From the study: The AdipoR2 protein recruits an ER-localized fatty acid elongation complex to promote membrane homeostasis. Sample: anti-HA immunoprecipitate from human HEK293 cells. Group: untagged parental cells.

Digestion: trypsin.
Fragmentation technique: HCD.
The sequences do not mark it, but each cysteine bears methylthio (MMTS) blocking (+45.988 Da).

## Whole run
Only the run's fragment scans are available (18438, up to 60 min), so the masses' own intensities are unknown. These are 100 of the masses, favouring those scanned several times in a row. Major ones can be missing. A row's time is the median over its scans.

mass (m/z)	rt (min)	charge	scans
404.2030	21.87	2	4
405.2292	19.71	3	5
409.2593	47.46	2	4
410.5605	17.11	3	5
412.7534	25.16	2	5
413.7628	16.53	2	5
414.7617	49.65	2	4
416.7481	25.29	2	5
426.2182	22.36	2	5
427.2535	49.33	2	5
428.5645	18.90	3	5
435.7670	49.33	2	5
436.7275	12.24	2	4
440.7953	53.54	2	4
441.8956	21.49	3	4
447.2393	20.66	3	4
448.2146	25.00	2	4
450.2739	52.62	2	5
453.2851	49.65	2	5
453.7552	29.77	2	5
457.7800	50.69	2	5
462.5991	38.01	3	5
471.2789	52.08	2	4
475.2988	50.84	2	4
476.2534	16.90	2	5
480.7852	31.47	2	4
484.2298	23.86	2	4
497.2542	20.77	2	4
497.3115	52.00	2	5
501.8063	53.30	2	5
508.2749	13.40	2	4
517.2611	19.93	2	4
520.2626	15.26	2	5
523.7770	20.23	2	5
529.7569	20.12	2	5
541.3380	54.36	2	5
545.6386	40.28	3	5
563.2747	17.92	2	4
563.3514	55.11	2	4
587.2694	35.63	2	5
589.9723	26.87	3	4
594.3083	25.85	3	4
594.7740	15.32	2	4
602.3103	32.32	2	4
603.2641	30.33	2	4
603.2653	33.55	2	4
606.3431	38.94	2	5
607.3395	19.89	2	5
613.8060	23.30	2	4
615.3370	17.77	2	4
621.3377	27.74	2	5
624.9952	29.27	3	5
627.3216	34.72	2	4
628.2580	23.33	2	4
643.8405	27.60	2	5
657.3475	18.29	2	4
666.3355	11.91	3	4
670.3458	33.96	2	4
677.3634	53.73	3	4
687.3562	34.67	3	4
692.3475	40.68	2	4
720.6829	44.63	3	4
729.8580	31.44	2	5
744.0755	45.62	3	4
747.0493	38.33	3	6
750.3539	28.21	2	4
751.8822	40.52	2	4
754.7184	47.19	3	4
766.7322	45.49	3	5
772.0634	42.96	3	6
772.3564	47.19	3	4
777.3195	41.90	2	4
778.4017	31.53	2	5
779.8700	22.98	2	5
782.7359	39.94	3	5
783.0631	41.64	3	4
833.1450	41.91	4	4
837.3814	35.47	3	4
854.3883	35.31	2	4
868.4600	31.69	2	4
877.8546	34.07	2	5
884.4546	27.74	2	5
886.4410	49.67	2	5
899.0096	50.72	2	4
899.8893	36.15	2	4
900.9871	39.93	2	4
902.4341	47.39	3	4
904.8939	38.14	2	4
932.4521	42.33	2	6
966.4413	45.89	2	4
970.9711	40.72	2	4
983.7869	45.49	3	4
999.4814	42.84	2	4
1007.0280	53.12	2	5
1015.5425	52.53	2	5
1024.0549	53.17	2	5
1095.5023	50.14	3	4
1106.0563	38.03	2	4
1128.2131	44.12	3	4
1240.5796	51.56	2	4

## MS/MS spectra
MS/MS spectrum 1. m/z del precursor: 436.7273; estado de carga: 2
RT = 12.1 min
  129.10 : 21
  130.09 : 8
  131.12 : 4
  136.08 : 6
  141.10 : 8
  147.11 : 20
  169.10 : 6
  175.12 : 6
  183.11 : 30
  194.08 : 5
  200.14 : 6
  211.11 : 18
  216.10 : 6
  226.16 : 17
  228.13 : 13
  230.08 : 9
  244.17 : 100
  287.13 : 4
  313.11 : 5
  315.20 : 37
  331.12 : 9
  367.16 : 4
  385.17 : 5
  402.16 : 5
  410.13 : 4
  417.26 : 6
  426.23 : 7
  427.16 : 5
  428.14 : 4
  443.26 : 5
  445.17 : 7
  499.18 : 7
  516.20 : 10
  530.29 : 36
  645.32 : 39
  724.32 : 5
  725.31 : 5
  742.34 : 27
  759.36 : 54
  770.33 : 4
First choice: LNDSQAPK (confidence 99%)
Protein: Immunoglobulin G-binding protein A (spa, P38507, Staphylococcus aureus), a common contaminant
Annotated peaks: 129.10 y1-18; 130.09 y1-17; 141.10 int AP-28; 147.11 y1; 169.10 int AP; 200.14 a2; 211.11 b2-17; 216.10 int SQ; 226.16 y2-18; 228.13 b2; 230.08 int ND; 244.17 y2; 287.13 int SQA; 313.11 int DSQ-18; 315.20 y3; 331.12 int DSQ; 402.16 int DSQA; 426.23 y4-17; 443.26 y4; 445.17 int NDSQ; 530.29 y5; 645.32 y6; 742.34 y7-17; 759.36 y7

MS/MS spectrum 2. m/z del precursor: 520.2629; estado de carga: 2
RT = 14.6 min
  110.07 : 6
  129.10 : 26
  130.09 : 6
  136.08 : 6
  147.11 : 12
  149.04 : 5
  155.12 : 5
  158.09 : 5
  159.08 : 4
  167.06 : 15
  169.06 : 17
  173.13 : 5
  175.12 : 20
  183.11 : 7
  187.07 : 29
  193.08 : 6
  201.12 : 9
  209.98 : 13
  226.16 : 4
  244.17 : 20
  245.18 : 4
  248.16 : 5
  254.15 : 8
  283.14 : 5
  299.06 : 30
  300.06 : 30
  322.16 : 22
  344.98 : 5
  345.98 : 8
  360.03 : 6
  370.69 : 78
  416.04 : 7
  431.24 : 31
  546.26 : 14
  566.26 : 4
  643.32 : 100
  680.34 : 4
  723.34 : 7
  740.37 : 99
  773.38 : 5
First choice: EGIPPDQQR (confidence 99%)
Protein: Ubiquitin-ribosomal protein eL40 fusion protein (UBA52, P62987) (or a close relative)
Annotated peaks: 158.09 y1-17; 159.08 a2; 169.06 b2-18; 175.12 y1; 187.07 b2; 322.16 y5(2+); 370.69 y6(2+); 431.24 y3; 546.26 y4; 566.26 int PPDQQ; 643.32 y5; 723.34 y6-17; 740.37 y6

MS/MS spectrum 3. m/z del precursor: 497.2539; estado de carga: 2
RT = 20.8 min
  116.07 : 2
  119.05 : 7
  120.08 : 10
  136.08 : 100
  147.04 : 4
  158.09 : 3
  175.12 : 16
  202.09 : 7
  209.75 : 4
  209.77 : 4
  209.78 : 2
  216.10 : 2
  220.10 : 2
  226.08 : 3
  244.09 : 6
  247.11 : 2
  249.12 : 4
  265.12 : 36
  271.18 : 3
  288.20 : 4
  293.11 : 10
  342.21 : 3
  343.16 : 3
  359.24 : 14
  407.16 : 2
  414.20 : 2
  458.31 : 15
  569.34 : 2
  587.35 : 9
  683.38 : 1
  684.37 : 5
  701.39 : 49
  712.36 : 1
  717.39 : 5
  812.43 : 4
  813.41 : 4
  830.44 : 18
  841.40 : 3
First choice: YENEVALR (confidence 99%)
Protein: Keratin, type I cytoskeletal 10 (KRT10, P13645) (or a close relative), a common contaminant
Annotated peaks: 136.08 immonium Y; 158.09 y1-17; 175.12 y1; 216.10 int EN-28; 226.08 int EN-18; 244.09 int EN; 265.12 a2; 271.18 y2-17; 288.20 y2; 293.11 b2; 342.21 y3-17; 343.16 int NEV; 359.24 y3; 407.16 b3; 414.20 int NEVA; 458.31 y4; 569.34 y5-18; 587.35 y5; 683.38 y6-18; 684.37 y6-17; 701.39 y6; 812.43 y7-18; 813.41 y7-17; 830.44 y7

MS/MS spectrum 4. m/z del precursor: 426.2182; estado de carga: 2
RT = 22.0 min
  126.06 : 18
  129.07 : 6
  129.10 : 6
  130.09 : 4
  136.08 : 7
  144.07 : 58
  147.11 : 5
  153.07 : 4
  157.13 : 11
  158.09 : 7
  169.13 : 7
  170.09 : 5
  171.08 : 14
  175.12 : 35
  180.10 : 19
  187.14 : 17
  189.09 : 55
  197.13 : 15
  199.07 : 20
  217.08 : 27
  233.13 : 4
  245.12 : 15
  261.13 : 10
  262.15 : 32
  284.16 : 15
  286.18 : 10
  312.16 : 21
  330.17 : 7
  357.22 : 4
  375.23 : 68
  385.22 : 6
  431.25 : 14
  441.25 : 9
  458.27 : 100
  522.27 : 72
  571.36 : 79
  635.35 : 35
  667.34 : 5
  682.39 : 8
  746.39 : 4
First choice: DTLM[Oxidation]ISR (confidence 99%)
Annotated peaks: 158.09 y1-17; 175.12 y1; 189.09 a2; 199.07 b2-18; 217.08 b2; 233.13 int LM[Oxidation]-28; 245.12 y2-17; 261.13 int LM[Oxidation]; 262.15 y2; 312.16 b3-18; 330.17 b3; 357.22 y3-18; 375.23 y3; 458.27 y4-64; 522.27 y4; 571.36 y5-64; 635.35 y5

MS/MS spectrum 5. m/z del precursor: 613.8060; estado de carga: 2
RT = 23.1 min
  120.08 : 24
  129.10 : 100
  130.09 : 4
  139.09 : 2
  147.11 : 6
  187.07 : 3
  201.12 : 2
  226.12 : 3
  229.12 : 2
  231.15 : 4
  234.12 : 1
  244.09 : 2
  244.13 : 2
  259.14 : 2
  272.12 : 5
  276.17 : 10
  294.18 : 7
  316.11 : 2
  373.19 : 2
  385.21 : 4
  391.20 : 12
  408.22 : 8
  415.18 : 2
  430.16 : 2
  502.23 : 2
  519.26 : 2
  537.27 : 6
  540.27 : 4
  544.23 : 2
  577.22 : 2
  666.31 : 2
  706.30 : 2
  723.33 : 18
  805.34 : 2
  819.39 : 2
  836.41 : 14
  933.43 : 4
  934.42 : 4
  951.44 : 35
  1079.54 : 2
First choice: FKDLGEENFK (confidence 99%)
Protein: Albumin (ALB, P02768)
Annotated peaks: 120.08 immonium F; 129.10 y1-18; 130.09 y1-17; 147.11 y1; 187.07 int GE; 201.12 int DL-28; 229.12 int DL; 244.09 int EN; 244.13 int KD; 259.14 b2-17; 276.17 b2; 294.18 y2; 316.11 int GEE; 373.19 b3-18; 391.20 b3; 408.22 y3; 415.18 int DLGE; 430.16 int GEEN; 519.26 y4-18; 537.27 y4; 540.27 y9(2+); 666.31 y5; 706.30 y6-17; 723.33 y6; 819.39 b7; 836.41 y7; 933.43 b8; 934.42 y8-17; 951.44 y8; 1079.54 y9

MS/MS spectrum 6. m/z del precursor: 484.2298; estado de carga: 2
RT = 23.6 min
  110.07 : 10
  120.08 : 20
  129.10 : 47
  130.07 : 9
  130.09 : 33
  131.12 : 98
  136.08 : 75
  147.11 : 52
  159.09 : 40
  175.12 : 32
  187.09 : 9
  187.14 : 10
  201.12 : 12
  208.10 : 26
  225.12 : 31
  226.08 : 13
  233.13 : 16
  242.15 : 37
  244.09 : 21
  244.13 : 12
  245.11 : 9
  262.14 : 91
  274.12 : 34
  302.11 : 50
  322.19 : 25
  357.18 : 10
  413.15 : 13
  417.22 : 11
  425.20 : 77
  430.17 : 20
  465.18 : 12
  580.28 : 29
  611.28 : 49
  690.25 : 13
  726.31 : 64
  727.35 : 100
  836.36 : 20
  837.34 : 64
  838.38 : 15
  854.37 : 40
First choice: IQDWYDK (confidence 99%)
Protein: Keratin, type I cytoskeletal 9 (KRT9, P35527) (or a close relative), a common contaminant
Annotated peaks: 129.10 y1-18; 130.09 y1-17; 136.08 immonium Y; 147.11 y1; 159.09 immonium W; 225.12 b2-17; 242.15 b2; 244.09 int QD; 244.13 y2-18; 245.11 y2-17; 262.14 y2; 274.12 int DW-28; 302.11 int DW; 357.18 b3; 425.20 y3; 430.17 int QDW; 465.18 int DWY; 611.28 y4; 726.31 y5; 836.36 y6-18; 837.34 y6-17; 854.37 y6

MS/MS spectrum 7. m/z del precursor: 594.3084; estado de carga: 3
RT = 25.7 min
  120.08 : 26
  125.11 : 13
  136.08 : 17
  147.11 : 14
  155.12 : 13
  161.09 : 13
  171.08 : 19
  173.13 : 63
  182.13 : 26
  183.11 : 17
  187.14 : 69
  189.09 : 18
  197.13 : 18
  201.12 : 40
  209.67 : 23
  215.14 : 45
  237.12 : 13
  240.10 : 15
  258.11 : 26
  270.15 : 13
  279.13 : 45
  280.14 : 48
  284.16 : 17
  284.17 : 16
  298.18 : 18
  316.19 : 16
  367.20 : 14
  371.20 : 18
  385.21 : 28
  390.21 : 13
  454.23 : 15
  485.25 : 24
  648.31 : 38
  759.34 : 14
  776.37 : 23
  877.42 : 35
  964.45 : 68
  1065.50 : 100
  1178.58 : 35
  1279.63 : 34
First choice: LSSTLTLTSTQYNSHK (confidence 99%)
Annotated peaks: 136.08 immonium Y; 147.11 y1; 161.09 int ST-28; 171.08 int ST-18; 173.13 a2; 183.11 b2-18; 187.14 int TL-28; 189.09 int ST; 197.13 int TL-18; 201.12 b2; 215.14 int TL; 270.15 b3-18; 284.17 y2; 298.18 int TLT-18; 316.19 int TLT; 371.20 y3; 485.25 y4; 648.31 y5; 759.34 y6-17; 776.37 y6; 877.42 y7; 964.45 y8; 1065.50 y9; 1178.58 y10; 1279.63 y11

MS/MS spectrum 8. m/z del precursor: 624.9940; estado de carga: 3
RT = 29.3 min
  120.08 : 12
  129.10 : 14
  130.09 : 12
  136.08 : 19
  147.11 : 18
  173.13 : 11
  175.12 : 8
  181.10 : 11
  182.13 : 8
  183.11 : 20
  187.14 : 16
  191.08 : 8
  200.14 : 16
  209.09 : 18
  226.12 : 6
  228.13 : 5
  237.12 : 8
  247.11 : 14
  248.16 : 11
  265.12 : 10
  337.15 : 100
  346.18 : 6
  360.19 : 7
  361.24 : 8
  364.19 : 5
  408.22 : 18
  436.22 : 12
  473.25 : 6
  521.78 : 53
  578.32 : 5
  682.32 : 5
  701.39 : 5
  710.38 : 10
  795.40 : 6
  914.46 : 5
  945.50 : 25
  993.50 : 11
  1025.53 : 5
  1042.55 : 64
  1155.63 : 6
First choice: EPQVYTLPPSRDELTK (confidence 99%)
Protein: Immunoglobulin gamma-1 heavy chain (P0DOX5) (or a close relative)
Annotated peaks: 129.10 y1-18; 130.09 y1-17; 136.08 immonium Y; 147.11 y1; 200.14 int QV-28; 209.09 b2-18; 226.12 int PQ; 228.13 int QV; 237.12 int YT-28; 247.11 int YT-18; 248.16 y2; 265.12 int YT; 337.15 b3-18; 346.18 int VYT-18; 361.24 y3; 364.19 int VYT; 436.22 b4-18; 473.25 y8(2+); 521.78 y9(2+); 578.32 y10(2+); 682.32 int PPSRDE; 710.38 y12(2+); 945.50 y8; 1025.53 b9; 1042.55 y9; 1155.63 y10

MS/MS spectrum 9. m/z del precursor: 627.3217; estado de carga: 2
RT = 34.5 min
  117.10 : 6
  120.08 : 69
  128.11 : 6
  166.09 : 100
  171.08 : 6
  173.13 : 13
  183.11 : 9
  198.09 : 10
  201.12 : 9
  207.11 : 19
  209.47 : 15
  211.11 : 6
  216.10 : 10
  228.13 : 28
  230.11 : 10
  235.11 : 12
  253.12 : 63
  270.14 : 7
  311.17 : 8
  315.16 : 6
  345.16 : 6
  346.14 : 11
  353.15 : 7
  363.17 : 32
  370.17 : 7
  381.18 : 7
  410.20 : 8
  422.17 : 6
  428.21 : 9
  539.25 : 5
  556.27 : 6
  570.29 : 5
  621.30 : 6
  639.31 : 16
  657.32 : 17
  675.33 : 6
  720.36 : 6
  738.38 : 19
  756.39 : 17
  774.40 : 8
First choice: VTQGTTSVVQSF (confidence 99%)
Annotated peaks: 120.08 immonium F; 166.09 y1; 173.13 a2; 183.11 b2-18; 198.09 int QS-18; 201.12 b2; 216.10 int QS; 228.13 int VQ; 230.11 int TQ; 235.11 y2-18; 253.12 y2; 311.17 b3-18; 315.16 int VQS; 363.17 y3-18; 381.18 y3; 570.29 b6-18; 657.32 b7-18; 675.33 b7; 756.39 b8-18; 774.40 b8

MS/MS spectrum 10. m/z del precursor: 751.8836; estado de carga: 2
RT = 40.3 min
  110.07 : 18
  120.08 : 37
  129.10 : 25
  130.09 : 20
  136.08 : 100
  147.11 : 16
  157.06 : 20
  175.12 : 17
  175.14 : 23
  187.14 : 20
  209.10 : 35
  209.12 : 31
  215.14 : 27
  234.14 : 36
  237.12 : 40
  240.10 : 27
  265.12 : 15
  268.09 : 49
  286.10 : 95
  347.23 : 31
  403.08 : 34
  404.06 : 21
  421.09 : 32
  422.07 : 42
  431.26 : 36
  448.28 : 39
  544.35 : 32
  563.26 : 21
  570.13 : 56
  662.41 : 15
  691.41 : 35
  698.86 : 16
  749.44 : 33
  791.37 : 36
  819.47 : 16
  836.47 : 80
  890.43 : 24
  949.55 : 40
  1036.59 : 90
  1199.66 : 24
First choice: DSTYSLSSTLTLSK (confidence 99%)
Protein: Immunoglobulin kappa light chain (P0DOX7) (or a close relative)
Annotated peaks: 129.10 y1-18; 130.09 y1-17; 136.08 immonium Y; 147.11 y1; 187.14 int TL-28; 215.14 int TL; 234.14 y2; 237.12 int TY-28; 265.12 int TY; 286.10 b3-18; 347.23 y3; 448.28 y4; 662.41 y6; 749.44 y7; 836.47 y8; 949.55 y9; 1036.59 y10; 1199.66 y11

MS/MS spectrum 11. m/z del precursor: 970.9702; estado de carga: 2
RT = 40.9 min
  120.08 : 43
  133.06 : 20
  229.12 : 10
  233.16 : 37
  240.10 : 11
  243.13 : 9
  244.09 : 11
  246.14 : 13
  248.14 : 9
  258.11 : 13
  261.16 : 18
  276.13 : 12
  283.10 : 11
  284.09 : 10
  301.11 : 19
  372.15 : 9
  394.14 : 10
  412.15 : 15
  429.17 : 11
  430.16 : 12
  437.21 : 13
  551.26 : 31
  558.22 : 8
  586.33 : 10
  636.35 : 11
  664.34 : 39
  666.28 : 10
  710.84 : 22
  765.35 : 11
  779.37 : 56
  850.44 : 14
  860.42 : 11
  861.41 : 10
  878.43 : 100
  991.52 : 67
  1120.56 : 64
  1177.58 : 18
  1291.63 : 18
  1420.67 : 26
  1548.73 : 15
First choice: LGEHNIDVLEGNEQFIN (confidence 99%)
Protein: Trypsin (P00761, Sus scrofa), a common contaminant
Annotated peaks: 120.08 immonium F; 133.06 y1; 229.12 y2-17; 233.16 int FI-28; 240.10 int EQ-18; 243.13 int LE; 244.09 int NE; 246.14 y2; 248.14 int QF-28; 258.11 int EQ; 261.16 int FI; 276.13 int QF; 283.10 int EGN-18; 301.11 int EGN; 372.15 int NEQ; 429.17 int GNEQ; 430.16 int EGNE; 437.21 b4; 551.26 b5; 636.35 a6; 664.34 b6; 710.84 b13(2+); 779.37 b7; 850.44 a8; 860.42 b8-18; 861.41 b8-17; 878.43 b8; 991.52 b9; 1120.56 b10; 1177.58 b11; 1291.63 b12; 1420.67 b13; 1548.73 b14

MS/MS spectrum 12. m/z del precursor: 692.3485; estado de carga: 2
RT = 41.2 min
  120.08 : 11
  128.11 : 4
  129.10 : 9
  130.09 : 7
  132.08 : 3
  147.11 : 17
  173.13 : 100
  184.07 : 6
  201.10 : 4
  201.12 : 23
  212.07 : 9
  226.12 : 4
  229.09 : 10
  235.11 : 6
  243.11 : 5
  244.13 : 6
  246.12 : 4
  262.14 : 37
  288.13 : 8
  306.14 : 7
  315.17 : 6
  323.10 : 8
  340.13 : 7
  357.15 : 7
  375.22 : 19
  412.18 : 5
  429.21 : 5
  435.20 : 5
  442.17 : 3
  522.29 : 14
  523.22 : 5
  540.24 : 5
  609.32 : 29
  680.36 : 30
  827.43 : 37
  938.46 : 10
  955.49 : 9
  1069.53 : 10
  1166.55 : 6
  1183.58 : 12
First choice: SLNNQFASFIDK (confidence 99%)
Protein: Keratin, type II cytoskeletal 1 (KRT1, P04264) (or a close relative), a common contaminant
Annotated peaks: 120.08 immonium F; 129.10 y1-18; 130.09 y1-17; 147.11 y1; 173.13 a2; 201.10 int NN-28; 201.12 b2; 229.09 int NN; 235.11 int SF; 243.11 int NQ; 244.13 y2-18; 262.14 y2; 288.13 int FAS-18; 306.14 int FAS; 315.17 b3; 357.15 int NNQ; 375.22 y3; 412.18 b4-17; 429.21 b4; 522.29 y4; 540.24 b5-17; 609.32 y5; 680.36 y6; 827.43 y7; 938.46 y8-17; 955.49 y8; 1069.53 y9; 1166.55 y10-17; 1183.58 y10

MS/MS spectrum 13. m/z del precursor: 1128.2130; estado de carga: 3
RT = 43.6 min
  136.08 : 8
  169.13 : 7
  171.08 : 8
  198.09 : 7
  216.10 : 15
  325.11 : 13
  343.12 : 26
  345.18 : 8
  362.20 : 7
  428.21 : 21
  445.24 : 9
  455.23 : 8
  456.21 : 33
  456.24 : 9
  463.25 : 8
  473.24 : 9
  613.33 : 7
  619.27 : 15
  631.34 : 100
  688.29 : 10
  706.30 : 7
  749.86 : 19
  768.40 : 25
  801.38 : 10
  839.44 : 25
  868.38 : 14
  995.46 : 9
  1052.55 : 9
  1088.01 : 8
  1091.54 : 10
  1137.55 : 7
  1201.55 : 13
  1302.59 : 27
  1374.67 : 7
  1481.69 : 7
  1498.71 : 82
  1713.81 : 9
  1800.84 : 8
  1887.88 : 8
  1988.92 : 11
First choice: QSSGLYSLSSVVSVTSSSQPVTCNVAHPATNTK (confidence 99%)
Annotated peaks: 136.08 immonium Y; 198.09 b2-18; 216.10 b2; 343.12 b4-17; 345.18 y3-17; 362.20 y3; 445.24 y4-18; 455.23 b5-18; 456.21 b5-17; 463.25 y4; 473.24 b5; 613.33 y6-18; 619.27 b6-17; 631.34 y6; 706.30 b7-17; 749.86 y14(2+); 768.40 y7; 839.44 y8; 1052.55 y10; 1088.01 y21(2+); 1091.54 b11-18; 1137.55 y22(2+); 1201.55 y11; 1302.59 y12; 1481.69 y14-17; 1498.71 y14; 1713.81 y16; 1800.84 y17; 1887.88 y18; 1988.92 y19

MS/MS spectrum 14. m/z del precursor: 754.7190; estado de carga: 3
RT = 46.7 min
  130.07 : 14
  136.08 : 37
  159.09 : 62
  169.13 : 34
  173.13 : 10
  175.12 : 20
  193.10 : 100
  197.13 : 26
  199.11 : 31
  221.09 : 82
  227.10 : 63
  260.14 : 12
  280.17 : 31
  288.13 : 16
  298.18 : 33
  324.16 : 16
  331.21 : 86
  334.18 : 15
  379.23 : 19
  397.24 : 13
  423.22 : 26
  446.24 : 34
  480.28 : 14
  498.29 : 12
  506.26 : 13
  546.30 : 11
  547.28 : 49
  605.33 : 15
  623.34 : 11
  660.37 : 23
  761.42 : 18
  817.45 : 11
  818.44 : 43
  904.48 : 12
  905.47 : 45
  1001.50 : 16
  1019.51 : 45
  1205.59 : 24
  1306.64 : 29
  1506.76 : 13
First choice: GYLPEPVTVTWNSGTLTN[Deamidated]GVR (confidence 99%)
Annotated peaks: 136.08 immonium Y; 159.09 immonium W; 169.13 int PV-28; 175.12 y1; 193.10 a2; 197.13 int PV; 199.11 int PE-28; 221.09 b2; 227.10 int PE; 260.14 int TW-28; 280.17 int PVT-18; 288.13 int TW; 298.18 int PVT; 324.16 int PEP; 331.21 y3; 334.18 b3; 397.24 int PVTV; 423.22 int PEPV; 446.24 y4; 498.29 int PVTVT; 547.28 y5; 623.34 int PEPVTV; 660.37 y6; 761.42 y7; 818.44 y8; 905.47 y9; 1001.50 y10-18; 1019.51 y10; 1205.59 y11; 1306.64 y12; 1506.76 y14

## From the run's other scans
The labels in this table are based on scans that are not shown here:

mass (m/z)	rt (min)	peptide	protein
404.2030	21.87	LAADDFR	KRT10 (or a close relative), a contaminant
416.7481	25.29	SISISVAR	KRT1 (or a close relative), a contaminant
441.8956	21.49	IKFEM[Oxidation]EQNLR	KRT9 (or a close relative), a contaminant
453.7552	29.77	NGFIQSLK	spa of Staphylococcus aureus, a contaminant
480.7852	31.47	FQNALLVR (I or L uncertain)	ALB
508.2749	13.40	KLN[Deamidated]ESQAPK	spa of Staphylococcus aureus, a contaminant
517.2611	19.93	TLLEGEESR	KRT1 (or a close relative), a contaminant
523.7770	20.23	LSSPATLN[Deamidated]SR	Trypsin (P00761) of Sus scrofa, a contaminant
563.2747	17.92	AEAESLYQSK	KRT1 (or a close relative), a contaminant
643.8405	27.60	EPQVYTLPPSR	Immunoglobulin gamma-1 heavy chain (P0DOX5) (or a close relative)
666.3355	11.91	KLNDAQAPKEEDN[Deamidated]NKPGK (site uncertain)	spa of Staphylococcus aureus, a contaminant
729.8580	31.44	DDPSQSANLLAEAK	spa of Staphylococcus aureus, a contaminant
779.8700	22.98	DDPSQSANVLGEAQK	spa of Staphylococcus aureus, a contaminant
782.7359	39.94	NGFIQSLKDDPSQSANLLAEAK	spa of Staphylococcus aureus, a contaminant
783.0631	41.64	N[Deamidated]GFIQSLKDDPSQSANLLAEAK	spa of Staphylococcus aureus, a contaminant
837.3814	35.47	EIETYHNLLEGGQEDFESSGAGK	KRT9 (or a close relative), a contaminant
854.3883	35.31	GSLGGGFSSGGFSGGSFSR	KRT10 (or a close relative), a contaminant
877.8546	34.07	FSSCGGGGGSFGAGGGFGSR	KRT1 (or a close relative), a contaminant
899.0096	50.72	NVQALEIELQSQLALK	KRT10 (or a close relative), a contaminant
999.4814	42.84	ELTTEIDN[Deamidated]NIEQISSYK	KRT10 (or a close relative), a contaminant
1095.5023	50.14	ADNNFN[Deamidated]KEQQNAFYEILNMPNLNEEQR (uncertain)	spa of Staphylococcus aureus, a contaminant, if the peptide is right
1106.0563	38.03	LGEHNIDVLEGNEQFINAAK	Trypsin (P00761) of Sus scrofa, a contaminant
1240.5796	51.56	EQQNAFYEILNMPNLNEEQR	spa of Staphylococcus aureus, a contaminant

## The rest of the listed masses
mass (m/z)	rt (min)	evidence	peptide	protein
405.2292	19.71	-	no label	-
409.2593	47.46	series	likely an ethoxylated polymer, one of a series with steps of C2H4O	-
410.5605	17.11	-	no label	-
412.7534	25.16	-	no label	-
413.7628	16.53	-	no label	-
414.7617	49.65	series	likely an ethoxylated polymer, one of a series with steps of C2H4O	-
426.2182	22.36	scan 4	DTLM[Oxidation]ISR	-
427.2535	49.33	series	likely an ethoxylated polymer, one of a series with steps of C2H4O	-
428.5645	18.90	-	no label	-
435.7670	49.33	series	likely an ethoxylated polymer, one of a series with steps of C2H4O	-
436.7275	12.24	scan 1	LNDSQAPK	spa of Staphylococcus aureus, a contaminant
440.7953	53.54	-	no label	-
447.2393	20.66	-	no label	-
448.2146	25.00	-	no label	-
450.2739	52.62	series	likely an ethoxylated polymer, one of a series with steps of C2H4O	-
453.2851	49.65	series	likely an ethoxylated polymer, one of a series with steps of C2H4O	-
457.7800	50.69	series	likely an ethoxylated polymer, one of a series with steps of C2H4O	-
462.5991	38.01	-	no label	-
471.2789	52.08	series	likely an ethoxylated polymer, one of a series with steps of C2H4O	-
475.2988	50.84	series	likely an ethoxylated polymer, one of a series with steps of C2H4O	-
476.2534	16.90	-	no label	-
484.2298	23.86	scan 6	IQDWYDK	KRT9 (or a close relative), a contaminant
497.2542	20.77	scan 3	YENEVALR	KRT10 (or a close relative), a contaminant
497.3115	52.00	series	likely an ethoxylated polymer, one of a series with steps of C2H4O	-
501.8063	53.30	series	likely an ethoxylated polymer, one of a series with steps of C2H4O	-
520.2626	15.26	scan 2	EGIPPDQQR	UBA52 (or a close relative)
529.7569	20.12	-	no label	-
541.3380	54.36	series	likely an ethoxylated polymer, one of a series with steps of C2H4O	-
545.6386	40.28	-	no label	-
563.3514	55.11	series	likely an ethoxylated polymer, one of a series with steps of C2H4O	-
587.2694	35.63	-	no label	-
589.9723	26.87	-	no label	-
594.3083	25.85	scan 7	LSSTLTLTSTQYNSHK	-
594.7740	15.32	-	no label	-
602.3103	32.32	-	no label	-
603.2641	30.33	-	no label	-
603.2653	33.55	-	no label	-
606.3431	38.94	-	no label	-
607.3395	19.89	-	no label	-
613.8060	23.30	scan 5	FKDLGEENFK	ALB
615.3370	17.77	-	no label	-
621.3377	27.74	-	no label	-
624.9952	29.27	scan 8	EPQVYTLPPSRDELTK	Immunoglobulin gamma-1 heavy chain (P0DOX5) (or a close relative)
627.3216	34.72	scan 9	VTQGTTSVVQSF	-
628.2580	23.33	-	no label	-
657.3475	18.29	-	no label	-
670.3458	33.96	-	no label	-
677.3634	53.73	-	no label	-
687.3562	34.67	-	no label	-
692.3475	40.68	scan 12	SLNNQFASFIDK	KRT1 (or a close relative), a contaminant
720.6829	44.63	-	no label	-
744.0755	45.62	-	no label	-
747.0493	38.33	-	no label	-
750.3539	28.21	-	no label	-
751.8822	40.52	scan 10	DSTYSLSSTLTLSK	Immunoglobulin kappa light chain (P0DOX7) (or a close relative)
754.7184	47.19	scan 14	GYLPEPVTVTWNSGTLTN[Deamidated]GVR	-
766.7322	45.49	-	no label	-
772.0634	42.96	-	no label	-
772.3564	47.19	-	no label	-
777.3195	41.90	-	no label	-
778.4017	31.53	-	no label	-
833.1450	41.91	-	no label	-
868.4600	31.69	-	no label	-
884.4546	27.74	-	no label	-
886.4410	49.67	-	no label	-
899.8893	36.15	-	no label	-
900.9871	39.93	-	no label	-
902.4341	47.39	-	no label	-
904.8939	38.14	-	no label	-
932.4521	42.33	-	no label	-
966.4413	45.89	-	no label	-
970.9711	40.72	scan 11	LGEHNIDVLEGNEQFIN	Trypsin (P00761) of Sus scrofa, a contaminant
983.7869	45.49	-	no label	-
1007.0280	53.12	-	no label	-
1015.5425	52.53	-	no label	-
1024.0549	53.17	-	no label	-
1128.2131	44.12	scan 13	QSSGLYSLSSVVSVTSSSQPVTCNVAHPATNTK	-

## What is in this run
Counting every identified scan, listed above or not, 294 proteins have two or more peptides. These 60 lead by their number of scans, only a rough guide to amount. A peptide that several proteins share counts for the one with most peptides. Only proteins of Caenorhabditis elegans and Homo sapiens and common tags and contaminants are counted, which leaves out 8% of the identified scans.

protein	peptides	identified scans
Immunoglobulin G-binding protein A (spa, P38507, Staphylococcus aureus), a common contaminant	111	527
Keratin, type II cytoskeletal 1 (KRT1, P04264), a common contaminant	89	264
Keratin, type I cytoskeletal 9 (KRT9, P35527), a common contaminant	70	220
Keratin, type I cytoskeletal 10 (KRT10, P13645), a common contaminant	66	183
Trypsin (P00761, Sus scrofa), a common contaminant	40	163
Keratin, type II cytoskeletal 2 epidermal (KRT2, P35908), a common contaminant	57	141
Desmoplakin (DSP, P15924)	99	123
Albumin (ALB, P02768)	57	119
Heat shock 70 kDa protein 1A (HSPA1A, P0DMV8)	45	118
Albumin (ALB, P02769, Bos taurus), a common contaminant	47	103
Keratin, type I cytoskeletal 14 (KRT14, P02533), a common contaminant	41	91
Lactotransferrin (LTF, P02788)	38	70
Keratin, type II cytoskeletal 5 (KRT5, P13647), a common contaminant	33	61
Stress-70 protein, mitochondrial (HSPA9, P38646)	33	56
Breast cancer anti-estrogen resistance protein 1 (BCAR1, P56945)	29	54
Myosin-7 (MYH7, P12883)	45	52
Keratin, type I cytoskeletal 16 (KRT16, P08779), a common contaminant	22	49
Complement C3 (C3, P01024)	41	48
Heat shock cognate 71 kDa protein (HSPA8, P11142)	28	46
Keratin, type II cytoskeletal 6A (KRT6A, P02538), a common contaminant	22	46
Actin, cytoplasmic 2 (ACTG1, P63261)	21	45
Immunoglobulin heavy constant alpha 1 (IGHA1, P01876)	17	45
Immunoglobulin kappa light chain (P0DOX7)	16	45
Serotransferrin (TF, P02787)	24	42
Immunoglobulin gamma-1 heavy chain (P0DOX5)	17	40
Alpha-2-macroglobulin (A2M, P01023)	31	39
Polymeric immunoglobulin receptor (PIGR, P01833)	26	39
BPI fold-containing family B member 1 (BPIFB1, Q8TDL5)	23	39
Desmoglein-1 (DSG1, Q02413), a common contaminant	23	38
Junction plakoglobin (JUP, P14923)	24	37
Endoplasmic reticulum chaperone BiP (HSPA5, P11021)	22	35
Keratin, type I cuticular Ha3-II (KRT33B, Q14525), a common contaminant	15	29
Complement C4-B (C4B, P0C0L5)	24	27
Alpha-1-antitrypsin (SERPINA1, P01009)	22	27
Keratin, type I cytoskeletal 17 (KRT17, Q04695), a common contaminant	15	26
Lysozyme C (LYZ, P61626)	9	25
Protein S100-A9 (S100A9, P06702)	9	25
Hornerin (HRNR, Q86YZ3), a common contaminant	16	24
Immunoglobulin lambda-1 light chain (P0DOX8) (or a close relative)	10	24
Keratin, type II cuticular Hb4 (KRT84, Q9NSB2), a common contaminant	16	22
Filaggrin-2 (FLG2, Q5D862), a common contaminant	16	22
Protein-glutamine gamma-glutamyltransferase E (TGM3, Q08188)	16	21
Fibrinogen beta chain (FGB, P02675)	14	20
Glyceraldehyde-3-phosphate dehydrogenase (GAPDH, P04406)	12	20
Myeloperoxidase (MPO, P05164)	16	19
Haptoglobin (HP, P00738)	18	18
Alpha-enolase (ENO1, P06733)	14	18
Serpin B3 (SERPINB3, P29508)	13	18
Zinc-alpha-2-glycoprotein (AZGP1, P25311)	11	18
Neutrophil gelatinase-associated lipocalin (LCN2, P80188)	13	17
Keratin, type II cuticular Hb5 (KRT85, P78386), a common contaminant	13	17
Fibrinogen gamma chain (FGG, P02679)	12	16
Cullin-5 (CUL5, Q93034)	15	15
Annexin A2 (ANXA2, P07355)	14	15
Keratin, type II cytoskeletal 1b (KRT77, Q7Z794), a common contaminant	13	15
Tubulin alpha-1B chain (TUBA1B, P68363) (or a close relative)	9	15
Immunoglobulin heavy constant gamma 2 (IGHG2, P01859)	4	15
Keratin, type II cytoskeletal 78 (KRT78, Q8N1N4), a common contaminant	13	14
Triosephosphate isomerase (TPI1, P60174)	11	14
Immunoglobulin heavy constant mu (IGHM, P01871)	10	14